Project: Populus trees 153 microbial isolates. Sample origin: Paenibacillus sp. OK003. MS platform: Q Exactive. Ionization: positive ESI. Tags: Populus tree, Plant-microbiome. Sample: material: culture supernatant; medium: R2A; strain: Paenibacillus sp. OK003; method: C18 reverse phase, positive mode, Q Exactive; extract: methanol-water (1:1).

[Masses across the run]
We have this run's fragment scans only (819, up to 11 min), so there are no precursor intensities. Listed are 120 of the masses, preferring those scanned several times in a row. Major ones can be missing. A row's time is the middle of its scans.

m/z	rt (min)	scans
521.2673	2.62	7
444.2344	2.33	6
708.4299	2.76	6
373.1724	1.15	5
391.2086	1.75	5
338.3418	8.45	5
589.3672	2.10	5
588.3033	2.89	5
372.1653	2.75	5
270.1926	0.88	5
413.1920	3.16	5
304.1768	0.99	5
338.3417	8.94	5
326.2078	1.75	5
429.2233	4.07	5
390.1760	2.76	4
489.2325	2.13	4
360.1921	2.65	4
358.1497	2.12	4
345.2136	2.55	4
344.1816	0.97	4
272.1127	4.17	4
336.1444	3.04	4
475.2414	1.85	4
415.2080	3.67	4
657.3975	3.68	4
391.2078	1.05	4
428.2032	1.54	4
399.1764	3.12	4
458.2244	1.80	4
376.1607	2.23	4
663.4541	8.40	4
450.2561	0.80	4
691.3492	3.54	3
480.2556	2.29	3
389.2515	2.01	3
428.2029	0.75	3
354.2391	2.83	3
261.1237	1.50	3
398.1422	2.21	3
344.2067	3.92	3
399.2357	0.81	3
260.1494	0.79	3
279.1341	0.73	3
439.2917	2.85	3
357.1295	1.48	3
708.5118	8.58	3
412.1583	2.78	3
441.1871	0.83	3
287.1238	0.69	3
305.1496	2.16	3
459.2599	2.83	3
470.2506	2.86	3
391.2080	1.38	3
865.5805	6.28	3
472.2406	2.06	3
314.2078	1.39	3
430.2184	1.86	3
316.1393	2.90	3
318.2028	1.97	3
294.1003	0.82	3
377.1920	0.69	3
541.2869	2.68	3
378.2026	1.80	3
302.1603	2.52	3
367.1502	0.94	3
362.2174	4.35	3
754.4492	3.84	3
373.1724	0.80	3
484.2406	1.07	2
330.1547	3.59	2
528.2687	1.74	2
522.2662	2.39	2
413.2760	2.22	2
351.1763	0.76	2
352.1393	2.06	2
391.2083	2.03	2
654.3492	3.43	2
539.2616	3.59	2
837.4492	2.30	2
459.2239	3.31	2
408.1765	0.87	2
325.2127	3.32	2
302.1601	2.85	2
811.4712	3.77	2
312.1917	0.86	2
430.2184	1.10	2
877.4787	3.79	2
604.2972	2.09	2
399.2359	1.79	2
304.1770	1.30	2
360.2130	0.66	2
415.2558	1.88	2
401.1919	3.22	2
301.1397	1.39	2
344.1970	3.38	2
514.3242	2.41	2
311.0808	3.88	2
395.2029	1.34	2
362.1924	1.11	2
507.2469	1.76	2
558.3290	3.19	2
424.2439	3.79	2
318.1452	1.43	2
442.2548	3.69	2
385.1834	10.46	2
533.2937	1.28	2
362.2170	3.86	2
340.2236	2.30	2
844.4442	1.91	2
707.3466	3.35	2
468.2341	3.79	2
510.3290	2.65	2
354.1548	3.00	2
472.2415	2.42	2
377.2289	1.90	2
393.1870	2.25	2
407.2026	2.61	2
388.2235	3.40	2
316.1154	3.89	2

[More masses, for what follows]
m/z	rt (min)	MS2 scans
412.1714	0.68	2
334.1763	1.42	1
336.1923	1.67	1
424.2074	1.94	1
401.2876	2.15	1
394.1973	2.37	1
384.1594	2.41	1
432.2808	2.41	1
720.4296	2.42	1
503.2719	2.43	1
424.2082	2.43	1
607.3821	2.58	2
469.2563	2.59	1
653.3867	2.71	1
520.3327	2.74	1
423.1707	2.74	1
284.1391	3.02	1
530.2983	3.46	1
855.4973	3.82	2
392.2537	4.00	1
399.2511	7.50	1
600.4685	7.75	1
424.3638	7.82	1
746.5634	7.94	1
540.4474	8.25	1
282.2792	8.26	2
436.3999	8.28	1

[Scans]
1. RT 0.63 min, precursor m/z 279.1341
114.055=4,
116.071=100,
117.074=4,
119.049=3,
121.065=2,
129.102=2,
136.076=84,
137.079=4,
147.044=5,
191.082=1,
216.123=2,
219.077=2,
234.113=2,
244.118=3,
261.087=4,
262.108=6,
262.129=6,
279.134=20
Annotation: Putatively tyrosyl-proline (C14H18N2O4, [M+H]+): NC(Cc1ccc(O)cc1)C(=O)N1CCCC1C(=O)O.
Assigned peaks: 114.055 C5H8NO2+ from *N1CCCC1C(=O)O; 116.071 C5H10NO2+ from *N1CCCC1C(=O)O; 119.049 C8H7O+ (loss of C6H12N2O3); 121.065 C8H9O+ (loss of C6H10N2O3); 136.076 C8H10NO+ tyrosine immonium; 147.044 C9H7O2+ (loss of C5H12N2O2); 234.113 C13H16NO3+ (loss of CH3NO); 262.108 C14H16NO4+ (loss of NH3); 279.134 C14H19N2O4+ precursor

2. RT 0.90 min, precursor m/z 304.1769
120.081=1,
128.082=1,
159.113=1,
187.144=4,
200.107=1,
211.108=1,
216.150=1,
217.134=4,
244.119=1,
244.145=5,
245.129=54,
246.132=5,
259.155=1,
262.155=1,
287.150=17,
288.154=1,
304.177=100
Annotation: Tentatively N=C(N)NCCCC1NC(=O)C(Cc2ccccc2)NC1=O or a related isomer (C15H21N5O2, [M+H]+).
Assigned peaks: 187.144 C9H19N2O2+ (loss of C6H3N3); 217.134 C13H17N2O+ (loss of C2H5N3O); 244.145 C14H18N3O+ (loss of CH4N2O); 245.129 C14H17N2O2+ (loss of CH5N3); 287.150 C15H19N4O2+ (loss of NH3); 304.177 C15H22N5O2+ precursor

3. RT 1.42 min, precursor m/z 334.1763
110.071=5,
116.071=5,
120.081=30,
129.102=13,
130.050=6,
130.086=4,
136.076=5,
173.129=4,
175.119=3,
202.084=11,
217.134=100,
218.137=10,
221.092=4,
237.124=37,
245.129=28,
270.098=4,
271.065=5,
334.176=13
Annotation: Tentatively Pro-Phe-Ala, CC(NC(=O)C(Cc1ccccc1)NC(=O)C1CCCN1)C(=O)O or a related isomer (C17H23N3O4, [M+H]+).
Assigned peaks: 110.071 C5H8N3+; 116.071 C5H10NO2+; 130.050 C5H8NO3+; 130.086 C6H12NO2+; 136.076 C8H10NO+ (loss of C9H14N2O3); 217.134 C13H17N2O+ (loss of C4H7NO3); 237.124 C12H17N2O3+ (loss of C5H7NO); 245.129 C14H17N2O2+ (loss of C3H7NO2); 334.176 C17H24N3O4+ precursor
Structure candidates for C17H23N3O4 [M+H]+, most likely first: Pro-Phe-Ala, CC(NC(=O)C(Cc1ccccc1)NC(=O)C1CCCN1)C(=O)O, p=0.34; none of these, p=0.66

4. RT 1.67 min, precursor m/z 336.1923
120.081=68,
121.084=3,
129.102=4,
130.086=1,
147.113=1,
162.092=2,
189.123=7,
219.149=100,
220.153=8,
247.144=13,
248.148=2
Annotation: Tentatively Phe-Val-Ala, CC(NC(=O)C(NC(=O)C(N)Cc1ccccc1)C(C)C)C(=O)O or a related isomer (C17H25N3O4, [M+H]+).
Assigned peaks: 189.123 C8H17N2O3+ (loss of C9H9NO); 219.149 C13H19N2O+ (loss of C4H7NO3); 247.144 C14H19N2O2+ (loss of C3H7NO2)
Structure candidates for C17H25N3O4 [M+H]+, most likely first: Phe-Val-Ala, CC(NC(=O)C(NC(=O)C(N)Cc1ccccc1)C(C)C)C(=O)O, p=0.35; none of these, p=0.65

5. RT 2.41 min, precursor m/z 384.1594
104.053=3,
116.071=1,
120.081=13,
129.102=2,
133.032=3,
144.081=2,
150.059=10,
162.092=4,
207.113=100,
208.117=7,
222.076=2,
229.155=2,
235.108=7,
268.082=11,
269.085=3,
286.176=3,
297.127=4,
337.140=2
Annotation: Likely Ser-Phe-Met, CSCCC(NC(=O)C(Cc1ccccc1)NC(=O)C(N)CO)C(=O)O or a close isomer (C17H25N3O5S, [M+H]+).
Assigned peaks: 150.059 C5H12NO2S+; 162.092 C10H12NO+; 207.113 C11H15N2O2+ (loss of C6H11NO3S); 235.108 C12H15N2O3+ (loss of C5H11NO2S)

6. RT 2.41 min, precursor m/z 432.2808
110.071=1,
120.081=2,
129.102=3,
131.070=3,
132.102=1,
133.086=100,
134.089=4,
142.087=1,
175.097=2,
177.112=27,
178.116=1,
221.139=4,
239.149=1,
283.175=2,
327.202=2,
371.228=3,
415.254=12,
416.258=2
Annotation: C18H38O10, seen as [M+NH4]+; assigned to Nonaethylene glycol, OCCOCCOCCOCCOCCOCCOCCOCCOCCO.
Assigned peaks: 133.086 C6H13O3+ from *CCOCCOCCO; 177.112 C8H17O4+ from *CCOCCOCCOCCO; 221.139 C10H21O5+ from *CCOCCOCCOCCOCCO; 415.254 C18H39O10+ (loss of NH3)
Structure candidates for C18H38O10 [M+NH4]+, most likely first: Nonaethylene glycol, OCCOCCOCCOCCOCCOCCOCCOCCOCCO, p=0.92; none of these, p=0.08

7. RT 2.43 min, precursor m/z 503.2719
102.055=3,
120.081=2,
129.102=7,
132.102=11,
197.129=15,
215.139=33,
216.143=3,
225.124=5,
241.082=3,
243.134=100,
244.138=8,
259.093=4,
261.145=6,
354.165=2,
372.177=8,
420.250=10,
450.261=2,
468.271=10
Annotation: Tentatively CC(C)CC(N)C(=O)NC(CCC(=O)O)C(=O)NC(CCC(=O)O)C(=O)NC(CC(C)C)C(=O)O or a related isomer (C22H38N4O9, [M+H]+).
Assigned peaks: 132.102 C6H14NO2+; 197.129 C10H17N2O2+; 215.139 C10H19N2O3+; 225.124 C11H17N2O3+; 243.134 C11H19N2O4+; 259.093 C10H15N2O6+; 261.145 C11H21N2O5+; 372.177 C16H26N3O7+ (loss of C6H13NO2)
Structure candidates for C22H38N4O9 [M+H]+, most likely first: CC(C)CC(N)C(=O)NC(CCC(=O)O)C(=O)NC(CCC(=O)O)C(=O)NC(CC(C)C)C(=O)O, p=0.16; none of these, p=0.84

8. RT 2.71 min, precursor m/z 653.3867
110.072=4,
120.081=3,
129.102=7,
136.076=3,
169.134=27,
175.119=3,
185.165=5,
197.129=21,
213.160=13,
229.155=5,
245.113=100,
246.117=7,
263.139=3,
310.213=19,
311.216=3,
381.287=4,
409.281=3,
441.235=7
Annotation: Tentatively CC(C)CC(NC(=O)C(N)C(C)C)C(=O)N1CCCC1C(=O)NC(C(=O)N1CCCC1C(=O)NC(CCC(=O)O)C(=O)O)C(C)C or a related isomer (C31H52N6O9, [M+H]+).
Assigned peaks: 169.134 C9H17N2O+; 185.165 C10H21N2O+; 197.129 C10H17N2O2+; 213.160 C11H21N2O2+; 229.155 C11H21N2O3+; 245.113 C10H17N2O5+; 310.213 C16H28N3O3+; 381.287 C20H37N4O3+; 441.235 C20H33N4O7+

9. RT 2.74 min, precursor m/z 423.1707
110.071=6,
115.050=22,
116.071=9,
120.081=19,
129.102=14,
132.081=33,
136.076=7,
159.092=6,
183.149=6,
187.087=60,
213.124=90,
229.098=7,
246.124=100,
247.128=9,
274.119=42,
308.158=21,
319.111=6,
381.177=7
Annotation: Tentatively CSCCC(NC(=O)C(Cc1c[nH]c2ccccc12)NC(=O)C(N)CO)C(=O)O or a related isomer (C19H26N4O5S, [M+H]+).
Assigned peaks: 110.071 C5H8N3+; 115.050 C4H7N2O2+; 116.071 C5H10NO2+; 132.081 C9H10N+; 136.076 C8H10NO+; 159.092 C10H11N2+; 183.149 C10H19N2O+; 187.087 C11H11N2O+; 213.124 C10H17N2O3+; 246.124 C13H16N3O2+ (loss of C6H11NO3S); 274.119 C14H16N3O3+ (loss of C5H11NO2S); 319.111 C16H19N2O3S+ (loss of C3H8N2O2)
Structure candidates for C19H26N4O5S [M+H]+, most likely first: CSCCC(NC(=O)C(Cc1c[nH]c2ccccc12)NC(=O)C(N)CO)C(=O)O, p=0.42; none of these, p=0.58

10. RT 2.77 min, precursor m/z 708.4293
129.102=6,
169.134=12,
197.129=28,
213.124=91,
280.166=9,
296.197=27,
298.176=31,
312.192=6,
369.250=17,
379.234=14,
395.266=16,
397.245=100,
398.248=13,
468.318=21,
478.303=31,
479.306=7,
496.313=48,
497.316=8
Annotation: Likely CC(C)C(NC(=O)C(NC(=O)C1CCCN1C(=O)C(N)C(C)O)C(C)C)C(=O)NC(C(=O)N1CCCC1C(=O)N1CCCC1C(=O)O)C(C)C or a close isomer (C34H57N7O9, [M+H]+).
Assigned peaks: 169.134 C9H17N2O+; 197.129 C10H17N2O2+; 213.124 C10H17N2O3+; 280.166 C14H22N3O3+; 296.197 C15H26N3O3+; 298.176 C14H24N3O4+; 312.192 C15H26N3O4+; 369.250 C18H33N4O4+; 496.313 C24H42N5O6+

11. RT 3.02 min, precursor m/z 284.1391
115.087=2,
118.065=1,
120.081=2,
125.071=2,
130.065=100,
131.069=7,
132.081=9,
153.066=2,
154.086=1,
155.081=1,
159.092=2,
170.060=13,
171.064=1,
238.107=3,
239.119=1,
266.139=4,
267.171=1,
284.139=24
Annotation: Level 2: cyclo(L-Trp-L-Pro) | C16H17N3O2 | [M+H]+ | O=C1NC(Cc2c[nH]c3ccccc23)C(=O)N2CCCC12 Regioisomers cannot be ruled out by MS2.
Assigned peaks: 115.087 C5H11N2O+ (loss of C11H7NO); 118.065 C8H8N+ from *c1c[nH]c2ccccc12; 125.071 C6H9N2O+ (loss of C10H9NO); 130.065 C9H8N+ indolylmethyl (quinolinium); 132.081 C9H10N+ from *Cc1c[nH]c2ccccc12; 153.066 C7H9N2O2+ from *C1NC(=O)C2CCCN2C1=O; 155.081 C7H11N2O2+ from *C1NC(=O)C2CCCN2C1=O; 159.092 C10H11N2+ tryptophan immonium; 170.060 C11H8NO+ (loss of C5H10N2O); 239.119 C15H15N2O+ (loss of CH3NO); 284.139 C16H18N3O2+ precursor

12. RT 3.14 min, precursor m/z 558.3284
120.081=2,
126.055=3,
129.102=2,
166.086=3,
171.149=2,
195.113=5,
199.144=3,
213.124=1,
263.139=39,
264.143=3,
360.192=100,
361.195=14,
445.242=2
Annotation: Likely CC(C)C(N)C(=O)NC(C(=O)N1CCCC1C(=O)N1CCCC1C(=O)NC(Cc1ccccc1)C(=O)O)C(C)C or a close isomer (C29H43N5O6, [M+H]+).
Assigned peaks: 195.113 C10H15N2O2+; 263.139 C14H19N2O3+; 360.192 C19H26N3O4+ (loss of C10H18N2O2)

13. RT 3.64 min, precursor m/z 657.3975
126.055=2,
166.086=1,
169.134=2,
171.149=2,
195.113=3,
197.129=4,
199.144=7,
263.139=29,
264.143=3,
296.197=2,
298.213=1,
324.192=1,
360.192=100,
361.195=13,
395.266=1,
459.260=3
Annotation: Likely CC(C)C(N)C(=O)NC(C(=O)NC(C(=O)N1CCCC1C(=O)N1CCCC1C(=O)NC(Cc1ccccc1)C(=O)O)C(C)C)C(C)C or a close isomer (C34H52N6O7, [M+H]+).
Assigned peaks: 197.129 C10H17N2O2+; 199.144 C10H19N2O2+; 263.139 C14H19N2O3+; 360.192 C19H26N3O4+

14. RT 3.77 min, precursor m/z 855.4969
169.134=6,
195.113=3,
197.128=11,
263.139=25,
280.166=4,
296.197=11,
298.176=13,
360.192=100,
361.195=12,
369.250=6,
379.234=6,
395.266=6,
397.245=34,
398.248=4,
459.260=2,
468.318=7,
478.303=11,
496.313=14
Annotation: Tentatively CC(C)C(NC(=O)C(NC(=O)C1CCCN1C(=O)C(N)C(C)O)C(C)C)C(=O)NC(C(=O)N1CCCC1C(=O)N1CCCC1C(=O)NC(Cc1ccccc1)C(=O)O)C(C)C or a related isomer (C43H66N8O10, [M+H]+). Class: Polypeptides.
Assigned peaks: 169.134 C9H17N2O+; 197.128 C10H17N2O2+; 263.139 C14H19N2O3+; 280.166 C14H22N3O3+; 296.197 C15H26N3O3+; 298.176 C14H24N3O4+; 360.192 C19H26N3O4+

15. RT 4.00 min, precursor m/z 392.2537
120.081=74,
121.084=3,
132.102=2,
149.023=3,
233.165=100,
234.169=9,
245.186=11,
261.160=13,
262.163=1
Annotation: Tentatively Phe-Leu-Leu, CC(C)CC(NC(=O)C(CC(C)C)NC(=O)C(N)Cc1ccccc1)C(=O)O or a related isomer (C21H33N3O4, [M+H]+).
Assigned peaks: 233.165 C14H21N2O+ (loss of C7H13NO3); 245.186 C12H25N2O3+ (loss of C9H9NO); 261.160 C15H21N2O2+ (loss of C6H13NO2)
Structure candidates for C21H33N3O4 [M+H]+, most likely first: Phe-Leu-Leu, CC(C)CC(NC(=O)C(CC(C)C)NC(=O)C(N)Cc1ccccc1)C(=O)O, p=0.34; Phe-Leu-Ile, CCC(C)C(NC(=O)C(CC(C)C)NC(=O)C(N)Cc1ccccc1)C(=O)O, p=0.14; Phe-Ile-Leu, CCC(C)C(NC(=O)C(N)Cc1ccccc1)C(=O)NC(CC(C)C)C(=O)O, p=0.08; Phe-Ile-Ile, CCC(C)C(NC(=O)C(NC(=O)C(N)Cc1ccccc1)C(C)CC)C(=O)O, p=0.05; none of these, p=0.39

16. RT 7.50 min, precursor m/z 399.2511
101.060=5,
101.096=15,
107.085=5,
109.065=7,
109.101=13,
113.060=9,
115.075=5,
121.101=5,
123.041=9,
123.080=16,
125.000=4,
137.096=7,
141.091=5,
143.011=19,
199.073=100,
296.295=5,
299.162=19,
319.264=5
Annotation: C18H39O7P, seen as [M+H]+; assigned to Tri(butoxyethyl)phosphate, CCCCOCCOP(=O)(OCCOCCCC)OCCOCCCC.
Assigned peaks: 101.060 C5H9O2+; 101.096 C6H13O+ from *CCOCCCC; 107.085 C8H11+; 109.065 C7H9O+; 109.101 C8H13+; 113.060 C6H9O2+; 115.075 C6H11O2+; 121.101 C9H13+; 123.080 C8H11O+; 125.000 C2H6O4P+; 137.096 C9H13O+; 141.091 C8H13O2+; 143.011 C2H8O5P+; 199.073 C6H16O5P+; 299.162 C12H28O6P+ from *OP(=O)(OCCOCCCC)OCCOCCCC
Structure candidates for C18H39O7P [M+H]+, most likely first: Tri(butoxyethyl)phosphate, CCCCOCCOP(=O)(OCCOCCCC)OCCOCCCC, p=0.90; none of these, p=0.10

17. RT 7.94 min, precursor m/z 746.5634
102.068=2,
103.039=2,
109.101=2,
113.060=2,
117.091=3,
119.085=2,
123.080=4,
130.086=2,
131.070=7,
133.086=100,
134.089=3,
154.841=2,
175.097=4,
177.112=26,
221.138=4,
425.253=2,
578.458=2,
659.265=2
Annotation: Tentatively CCCCCCCCCCCCCOCCOCCOCCOCCOCCOCCOCCOCCOCCOCCOCCOCCO or a related isomer (C37H76O13, [M+NH4]+).
Assigned peaks: 131.070 C6H11O3+; 133.086 C6H13O3+; 175.097 C8H15O4+; 177.112 C8H17O4+
Structure candidates for C37H76O13 [M+NH4]+, most likely first: CCCCCCCCCCCCCOCCOCCOCCOCCOCCOCCOCCOCCOCCOCCOCCOCCO, p=0.35; CC(C)CCCCCCCCCCOCCOCCOCCOCCOCCOCCOCCOCCOCCOCCOCCOCCO, p=0.06; none of these, p=0.59

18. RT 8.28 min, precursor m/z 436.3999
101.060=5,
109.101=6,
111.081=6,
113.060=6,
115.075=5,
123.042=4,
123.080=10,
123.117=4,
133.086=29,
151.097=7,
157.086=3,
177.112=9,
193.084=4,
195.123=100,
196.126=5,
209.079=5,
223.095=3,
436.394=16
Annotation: Tentatively 2-[2-[2-(2-hexadecoxyethoxy)ethoxy]ethoxy]ethanol, CCCCCCCCCCCCCCCCOCCOCCOCCOCCO or a related isomer (C24H50O5, [M+NH4]+). Class: Organooxygen compounds.
Assigned peaks: 101.060 C5H9O2+; 109.101 C8H13+; 111.081 C7H11O+; 113.060 C6H9O2+; 115.075 C6H11O2+; 123.080 C8H11O+; 123.117 C9H15+; 151.097 C6H15O4+; 195.123 C8H19O5+

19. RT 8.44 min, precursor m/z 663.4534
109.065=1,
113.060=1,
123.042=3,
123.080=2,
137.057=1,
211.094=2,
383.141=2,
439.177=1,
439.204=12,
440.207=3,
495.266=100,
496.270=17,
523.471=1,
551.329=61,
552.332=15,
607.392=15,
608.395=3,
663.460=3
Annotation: Tris(2,4-di-tert-butylphenyl)phosphate, C42H63O4P, [M+H]+, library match (level 2). SMILES c1cc(OP(=O)(Oc2ccc(C(C)(C)C)cc2C(C)(C)C)Oc2ccc(C(C)(C)C)cc2C(C)(C)C)c(C(C)(C)C)cc1C(C)(C)C Stereochemistry is not determined.
Assigned peaks: 383.141 C22H24O4P+; 439.204 C26H32O4P+; 495.266 C30H40O4P+ (loss of C12H24); 551.329 C34H48O4P+ (loss of C8H16); 607.392 C38H56O4P+ (loss of C4H8); 663.460 C42H64O4P+ precursor

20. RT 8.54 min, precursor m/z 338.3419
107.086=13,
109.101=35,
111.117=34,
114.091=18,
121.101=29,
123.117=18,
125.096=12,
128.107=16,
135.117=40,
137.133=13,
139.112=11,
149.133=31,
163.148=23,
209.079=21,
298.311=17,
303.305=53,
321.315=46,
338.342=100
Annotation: [M+H]+ of C22H43NO. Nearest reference: FA 22:1 amide; the fit is partial. Double-bond position and branching are not determined.
Assigned peaks: 109.101 C8H13+; 111.117 C8H15+; 114.091 C6H12NO+; 121.101 C9H13+; 123.117 C9H15+; 128.107 C7H14NO+; 135.117 C10H15+; 137.133 C10H17+; 139.112 C9H15O+ (loss of C13H29N); 149.133 C11H17+; 163.148 C12H19+; 303.305 C22H39+ (loss of H2O + NH3); 321.315 C22H41O+ (loss of NH3); 338.342 C22H44NO+ precursor

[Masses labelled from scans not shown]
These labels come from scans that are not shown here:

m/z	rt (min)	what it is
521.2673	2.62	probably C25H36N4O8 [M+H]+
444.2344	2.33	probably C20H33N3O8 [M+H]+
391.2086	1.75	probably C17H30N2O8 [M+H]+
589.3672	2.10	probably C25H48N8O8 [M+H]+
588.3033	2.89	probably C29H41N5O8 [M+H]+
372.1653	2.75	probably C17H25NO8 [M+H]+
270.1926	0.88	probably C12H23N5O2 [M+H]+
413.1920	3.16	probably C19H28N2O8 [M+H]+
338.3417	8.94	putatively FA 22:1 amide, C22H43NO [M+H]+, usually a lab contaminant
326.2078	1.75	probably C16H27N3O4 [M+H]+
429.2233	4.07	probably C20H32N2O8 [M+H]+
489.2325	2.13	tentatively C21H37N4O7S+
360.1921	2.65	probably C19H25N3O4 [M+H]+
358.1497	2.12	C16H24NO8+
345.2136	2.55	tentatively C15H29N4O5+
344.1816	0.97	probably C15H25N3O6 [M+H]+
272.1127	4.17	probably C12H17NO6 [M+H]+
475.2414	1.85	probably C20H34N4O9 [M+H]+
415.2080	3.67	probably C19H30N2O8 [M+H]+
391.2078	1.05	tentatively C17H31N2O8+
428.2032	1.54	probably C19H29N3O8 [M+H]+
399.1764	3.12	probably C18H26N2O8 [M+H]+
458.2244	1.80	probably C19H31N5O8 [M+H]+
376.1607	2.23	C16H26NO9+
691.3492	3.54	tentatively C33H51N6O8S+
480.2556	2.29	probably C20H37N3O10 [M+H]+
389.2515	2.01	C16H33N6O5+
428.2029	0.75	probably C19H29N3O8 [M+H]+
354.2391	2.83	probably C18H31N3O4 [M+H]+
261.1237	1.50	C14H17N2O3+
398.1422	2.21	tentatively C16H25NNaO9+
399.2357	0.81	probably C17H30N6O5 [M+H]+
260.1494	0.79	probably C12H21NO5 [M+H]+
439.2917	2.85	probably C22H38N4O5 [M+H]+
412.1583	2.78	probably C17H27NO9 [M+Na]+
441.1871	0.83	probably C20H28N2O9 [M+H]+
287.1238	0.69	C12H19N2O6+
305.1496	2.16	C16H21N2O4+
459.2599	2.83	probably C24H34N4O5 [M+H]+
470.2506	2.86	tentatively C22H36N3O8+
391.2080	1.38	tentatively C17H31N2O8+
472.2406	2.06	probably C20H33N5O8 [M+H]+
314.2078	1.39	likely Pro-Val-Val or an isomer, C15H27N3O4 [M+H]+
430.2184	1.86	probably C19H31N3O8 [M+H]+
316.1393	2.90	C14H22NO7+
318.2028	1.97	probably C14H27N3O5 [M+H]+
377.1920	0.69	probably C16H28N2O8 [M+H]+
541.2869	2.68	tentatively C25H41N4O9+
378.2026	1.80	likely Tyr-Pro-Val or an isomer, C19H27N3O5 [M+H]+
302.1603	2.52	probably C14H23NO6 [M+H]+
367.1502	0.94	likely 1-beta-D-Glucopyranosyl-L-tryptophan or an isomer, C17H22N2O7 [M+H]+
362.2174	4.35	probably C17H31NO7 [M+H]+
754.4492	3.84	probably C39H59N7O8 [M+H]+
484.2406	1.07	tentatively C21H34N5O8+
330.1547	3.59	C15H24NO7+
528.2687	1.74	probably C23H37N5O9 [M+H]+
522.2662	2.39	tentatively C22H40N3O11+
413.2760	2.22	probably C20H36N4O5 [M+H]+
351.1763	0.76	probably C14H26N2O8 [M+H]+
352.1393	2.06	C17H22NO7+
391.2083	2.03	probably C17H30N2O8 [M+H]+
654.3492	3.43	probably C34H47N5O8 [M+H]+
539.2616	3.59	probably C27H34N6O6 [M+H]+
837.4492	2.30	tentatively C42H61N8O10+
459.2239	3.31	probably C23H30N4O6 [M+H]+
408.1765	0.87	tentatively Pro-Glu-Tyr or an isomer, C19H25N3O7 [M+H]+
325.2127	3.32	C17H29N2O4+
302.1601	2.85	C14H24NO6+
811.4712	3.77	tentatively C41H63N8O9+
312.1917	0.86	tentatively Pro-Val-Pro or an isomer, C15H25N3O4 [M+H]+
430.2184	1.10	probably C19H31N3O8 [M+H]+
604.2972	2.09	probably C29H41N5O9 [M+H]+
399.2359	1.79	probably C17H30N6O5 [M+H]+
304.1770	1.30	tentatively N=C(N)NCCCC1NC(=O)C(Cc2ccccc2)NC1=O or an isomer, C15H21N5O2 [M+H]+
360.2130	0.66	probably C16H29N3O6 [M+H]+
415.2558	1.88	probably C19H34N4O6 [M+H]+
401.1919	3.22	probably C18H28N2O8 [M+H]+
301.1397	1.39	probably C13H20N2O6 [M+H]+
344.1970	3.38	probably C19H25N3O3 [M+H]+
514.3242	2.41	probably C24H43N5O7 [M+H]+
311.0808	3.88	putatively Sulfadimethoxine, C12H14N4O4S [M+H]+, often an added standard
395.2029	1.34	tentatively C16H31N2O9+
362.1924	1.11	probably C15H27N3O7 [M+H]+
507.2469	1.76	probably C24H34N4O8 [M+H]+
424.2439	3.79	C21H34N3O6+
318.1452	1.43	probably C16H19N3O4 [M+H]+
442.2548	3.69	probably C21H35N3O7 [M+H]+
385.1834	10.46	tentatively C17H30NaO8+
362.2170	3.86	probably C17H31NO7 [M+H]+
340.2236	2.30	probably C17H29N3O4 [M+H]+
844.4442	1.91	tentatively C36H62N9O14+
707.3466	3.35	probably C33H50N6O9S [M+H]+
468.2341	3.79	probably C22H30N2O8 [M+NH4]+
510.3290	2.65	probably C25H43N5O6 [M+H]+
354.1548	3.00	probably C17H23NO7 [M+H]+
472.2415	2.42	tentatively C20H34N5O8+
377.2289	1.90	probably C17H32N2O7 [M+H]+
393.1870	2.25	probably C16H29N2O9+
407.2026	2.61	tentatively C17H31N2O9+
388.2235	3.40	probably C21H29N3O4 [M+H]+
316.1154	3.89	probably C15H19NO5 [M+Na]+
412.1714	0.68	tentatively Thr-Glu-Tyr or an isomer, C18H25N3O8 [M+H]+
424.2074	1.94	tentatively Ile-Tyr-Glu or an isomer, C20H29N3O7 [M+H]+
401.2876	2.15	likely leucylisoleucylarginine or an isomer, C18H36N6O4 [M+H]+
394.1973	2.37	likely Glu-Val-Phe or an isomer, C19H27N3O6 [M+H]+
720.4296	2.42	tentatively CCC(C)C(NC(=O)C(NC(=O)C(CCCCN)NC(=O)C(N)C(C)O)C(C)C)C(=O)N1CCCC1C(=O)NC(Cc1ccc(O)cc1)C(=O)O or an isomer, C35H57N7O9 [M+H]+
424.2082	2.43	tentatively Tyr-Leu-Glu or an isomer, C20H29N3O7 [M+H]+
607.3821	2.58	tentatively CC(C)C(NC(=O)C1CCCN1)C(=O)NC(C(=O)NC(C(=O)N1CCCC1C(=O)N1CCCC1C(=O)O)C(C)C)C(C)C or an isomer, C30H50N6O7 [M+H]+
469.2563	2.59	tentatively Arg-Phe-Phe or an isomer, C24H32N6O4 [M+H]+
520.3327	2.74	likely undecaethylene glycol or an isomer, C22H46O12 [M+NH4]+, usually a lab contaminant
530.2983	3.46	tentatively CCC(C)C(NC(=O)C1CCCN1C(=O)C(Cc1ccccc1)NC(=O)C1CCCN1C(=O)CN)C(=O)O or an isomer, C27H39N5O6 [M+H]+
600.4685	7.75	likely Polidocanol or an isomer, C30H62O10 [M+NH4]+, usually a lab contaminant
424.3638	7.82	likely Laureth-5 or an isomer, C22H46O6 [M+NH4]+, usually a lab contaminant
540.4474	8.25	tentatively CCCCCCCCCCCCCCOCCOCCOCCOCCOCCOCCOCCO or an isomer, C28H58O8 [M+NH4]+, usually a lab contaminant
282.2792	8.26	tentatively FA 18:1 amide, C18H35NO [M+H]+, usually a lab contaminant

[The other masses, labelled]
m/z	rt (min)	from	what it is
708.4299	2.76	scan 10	likely CC(C)C(NC(=O)C(NC(=O)C1CCCN1C(=O)C(N)C(C)O)C(C)C)C(=O)NC(C(=O)N1CCCC1C(=O)N1CCCC1C(=O)O)C(C)C or an isomer, C34H57N7O9 [M+H]+
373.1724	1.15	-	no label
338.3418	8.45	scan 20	tentatively FA 22:1 amide or an isomer, C22H43NO [M+H]+, usually a lab contaminant
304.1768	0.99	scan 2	tentatively N=C(N)NCCCC1NC(=O)C(Cc2ccccc2)NC1=O or an isomer, C15H21N5O2 [M+H]+
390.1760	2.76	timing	probably [M+H]+ of the molecule that gives 412.1583 (C17H27NO9)
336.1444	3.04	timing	probably [M+H-H2O]+ of the molecule that gives 354.1548 (C17H23NO7)
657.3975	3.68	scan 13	likely CC(C)C(N)C(=O)NC(C(=O)NC(C(=O)N1CCCC1C(=O)N1CCCC1C(=O)NC(Cc1ccccc1)C(=O)O)C(C)C)C(C)C or an isomer, C34H52N6O7 [M+H]+
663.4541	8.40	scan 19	putatively Tris(2,4-di-tert-butylphenyl)phosphate, C42H63O4P [M+H]+, usually a lab contaminant
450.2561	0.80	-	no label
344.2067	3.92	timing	probably [M+H-H2O]+ of the molecule that gives 362.2170 (C17H31NO7)
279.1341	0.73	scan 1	putatively tyrosyl-proline, C14H18N2O4 [M+H]+
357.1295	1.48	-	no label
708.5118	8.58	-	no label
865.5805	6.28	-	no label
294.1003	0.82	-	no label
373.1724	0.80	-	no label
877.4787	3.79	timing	probably [M+Na]+ of the molecule that gives 855.4973 (C43H66N8O10)
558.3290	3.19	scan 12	likely CC(C)C(N)C(=O)NC(C(=O)N1CCCC1C(=O)N1CCCC1C(=O)NC(Cc1ccccc1)C(=O)O)C(C)C or an isomer, C29H43N5O6 [M+H]+
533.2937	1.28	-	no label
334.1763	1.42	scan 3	tentatively Pro-Phe-Ala or an isomer, C17H23N3O4 [M+H]+
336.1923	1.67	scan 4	tentatively Phe-Val-Ala or an isomer, C17H25N3O4 [M+H]+
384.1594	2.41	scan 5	likely Ser-Phe-Met or an isomer, C17H25N3O5S [M+H]+
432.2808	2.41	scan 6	Nonaethylene glycol, C18H38O10 [M+NH4]+, usually a lab contaminant
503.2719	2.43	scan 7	tentatively CC(C)CC(N)C(=O)NC(CCC(=O)O)C(=O)NC(CCC(=O)O)C(=O)NC(CC(C)C)C(=O)O or an isomer, C22H38N4O9 [M+H]+
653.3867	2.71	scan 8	tentatively CC(C)CC(NC(=O)C(N)C(C)C)C(=O)N1CCCC1C(=O)NC(C(=O)N1CCCC1C(=O)NC(CCC(=O)O)C(=O)O)C(C)C or an isomer, C31H52N6O9 [M+H]+
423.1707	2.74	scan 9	tentatively CSCCC(NC(=O)C(Cc1c[nH]c2ccccc12)NC(=O)C(N)CO)C(=O)O or an isomer, C19H26N4O5S [M+H]+
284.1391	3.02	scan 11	putatively cyclo(L-Trp-L-Pro), C16H17N3O2 [M+H]+
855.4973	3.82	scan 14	tentatively CC(C)C(NC(=O)C(NC(=O)C1CCCN1C(=O)C(N)C(C)O)C(C)C)C(=O)NC(C(=O)N1CCCC1C(=O)N1CCCC1C(=O)NC(Cc1ccccc1)C(=O)O)C(C)C or an isomer, C43H66N8O10 [M+H]+
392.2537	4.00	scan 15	tentatively Phe-Leu-Leu or an isomer, C21H33N3O4 [M+H]+
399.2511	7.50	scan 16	Tri(butoxyethyl)phosphate, C18H39O7P [M+H]+, usually a lab contaminant
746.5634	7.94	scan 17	tentatively CCCCCCCCCCCCCOCCOCCOCCOCCOCCOCCOCCOCCOCCOCCOCCOCCO or an isomer, C37H76O13 [M+NH4]+, usually a lab contaminant
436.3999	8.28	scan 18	tentatively 2-[2-[2-(2-hexadecoxyethoxy)ethoxy]ethoxy]ethanol or an isomer, C24H50O5 [M+NH4]+, usually a lab contaminant

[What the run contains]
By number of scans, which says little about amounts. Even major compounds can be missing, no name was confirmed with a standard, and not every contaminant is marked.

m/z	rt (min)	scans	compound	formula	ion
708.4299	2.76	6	likely CC(C)C(NC(=O)C(NC(=O)C1CCCN1C(=O)C(N)C(C)O)C(C)C)C(=O)NC(C(=O)N1CCCC1C(=O)N1CCCC1C(=O)O)C(C)C or an isomer	C34H57N7O9	[M+H]+
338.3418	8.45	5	tentatively FA 22:1 amide or an isomer, usually a lab contaminant	C22H43NO	[M+H]+
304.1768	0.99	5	tentatively N=C(N)NCCCC1NC(=O)C(Cc2ccccc2)NC1=O or an isomer	C15H21N5O2	[M+H]+
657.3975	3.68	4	likely CC(C)C(N)C(=O)NC(C(=O)NC(C(=O)N1CCCC1C(=O)N1CCCC1C(=O)NC(Cc1ccccc1)C(=O)O)C(C)C)C(C)C or an isomer	C34H52N6O7	[M+H]+
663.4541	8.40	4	putatively Tris(2,4-di-tert-butylphenyl)phosphate, usually a lab contaminant	C42H63O4P	[M+H]+
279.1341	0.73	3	putatively tyrosyl-proline	C14H18N2O4	[M+H]+
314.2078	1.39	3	likely Pro-Val-Val or an isomer	C15H27N3O4	[M+H]+
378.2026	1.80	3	likely Tyr-Pro-Val or an isomer	C19H27N3O5	[M+H]+
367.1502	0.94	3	likely 1-beta-D-Glucopyranosyl-L-tryptophan or an isomer	C17H22N2O7	[M+H]+
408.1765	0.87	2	tentatively Pro-Glu-Tyr or an isomer	C19H25N3O7	[M+H]+
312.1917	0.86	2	tentatively Pro-Val-Pro or an isomer	C15H25N3O4	[M+H]+
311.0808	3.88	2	putatively Sulfadimethoxine, often an added standard	C12H14N4O4S	[M+H]+
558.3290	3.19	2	likely CC(C)C(N)C(=O)NC(C(=O)N1CCCC1C(=O)N1CCCC1C(=O)NC(Cc1ccccc1)C(=O)O)C(C)C or an isomer	C29H43N5O6	[M+H]+
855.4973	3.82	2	tentatively CC(C)C(NC(=O)C(NC(=O)C1CCCN1C(=O)C(N)C(C)O)C(C)C)C(=O)NC(C(=O)N1CCCC1C(=O)N1CCCC1C(=O)NC(Cc1ccccc1)C(=O)O)C(C)C or an isomer	C43H66N8O10	[M+H]+
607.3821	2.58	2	tentatively CC(C)C(NC(=O)C1CCCN1)C(=O)NC(C(=O)NC(C(=O)N1CCCC1C(=O)N1CCCC1C(=O)O)C(C)C)C(C)C or an isomer	C30H50N6O7	[M+H]+
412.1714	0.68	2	tentatively Thr-Glu-Tyr or an isomer	C18H25N3O8	[M+H]+
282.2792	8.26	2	tentatively FA 18:1 amide, usually a lab contaminant	C18H35NO	[M+H]+
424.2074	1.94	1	tentatively Ile-Tyr-Glu or an isomer	C20H29N3O7	[M+H]+
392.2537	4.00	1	tentatively Phe-Leu-Leu or an isomer	C21H33N3O4	[M+H]+
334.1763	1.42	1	tentatively Pro-Phe-Ala or an isomer	C17H23N3O4	[M+H]+
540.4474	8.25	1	tentatively CCCCCCCCCCCCCCOCCOCCOCCOCCOCCOCCOCCO or an isomer, usually a lab contaminant	C28H58O8	[M+NH4]+
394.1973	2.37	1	likely Glu-Val-Phe or an isomer	C19H27N3O6	[M+H]+
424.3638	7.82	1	likely Laureth-5 or an isomer, usually a lab contaminant	C22H46O6	[M+NH4]+
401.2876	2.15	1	likely leucylisoleucylarginine or an isomer	C18H36N6O4	[M+H]+
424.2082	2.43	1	tentatively Tyr-Leu-Glu or an isomer	C20H29N3O7	[M+H]+
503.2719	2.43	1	tentatively CC(C)CC(N)C(=O)NC(CCC(=O)O)C(=O)NC(CCC(=O)O)C(=O)NC(CC(C)C)C(=O)O or an isomer	C22H38N4O9	[M+H]+
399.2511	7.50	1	Tri(butoxyethyl)phosphate, usually a lab contaminant	C18H39O7P	[M+H]+
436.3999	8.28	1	tentatively 2-[2-[2-(2-hexadecoxyethoxy)ethoxy]ethoxy]ethanol or an isomer, usually a lab contaminant	C24H50O5	[M+NH4]+
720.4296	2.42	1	tentatively CCC(C)C(NC(=O)C(NC(=O)C(CCCCN)NC(=O)C(N)C(C)O)C(C)C)C(=O)N1CCCC1C(=O)NC(Cc1ccc(O)cc1)C(=O)O or an isomer	C35H57N7O9	[M+H]+
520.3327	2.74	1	likely undecaethylene glycol or an isomer, usually a lab contaminant	C22H46O12	[M+NH4]+
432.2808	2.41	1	Nonaethylene glycol, usually a lab contaminant	C18H38O10	[M+NH4]+
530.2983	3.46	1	tentatively CCC(C)C(NC(=O)C1CCCN1C(=O)C(Cc1ccccc1)NC(=O)C1CCCN1C(=O)CN)C(=O)O or an isomer	C27H39N5O6	[M+H]+
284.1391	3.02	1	putatively cyclo(L-Trp-L-Pro)	C16H17N3O2	[M+H]+
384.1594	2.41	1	likely Ser-Phe-Met or an isomer	C17H25N3O5S	[M+H]+
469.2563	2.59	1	tentatively Arg-Phe-Phe or an isomer	C24H32N6O4	[M+H]+
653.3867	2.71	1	tentatively CC(C)CC(NC(=O)C(N)C(C)C)C(=O)N1CCCC1C(=O)NC(C(=O)N1CCCC1C(=O)NC(CCC(=O)O)C(=O)O)C(C)C or an isomer	C31H52N6O9	[M+H]+
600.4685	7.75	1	likely Polidocanol or an isomer, usually a lab contaminant	C30H62O10	[M+NH4]+
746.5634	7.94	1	tentatively CCCCCCCCCCCCCOCCOCCOCCOCCOCCOCCOCCOCCOCCOCCOCCOCCO or an isomer, usually a lab contaminant	C37H76O13	[M+NH4]+
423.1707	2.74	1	tentatively CSCCC(NC(=O)C(Cc1c[nH]c2ccccc12)NC(=O)C(N)CO)C(=O)O or an isomer	C19H26N4O5S	[M+H]+
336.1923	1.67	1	tentatively Phe-Val-Ala or an isomer	C17H25N3O4	[M+H]+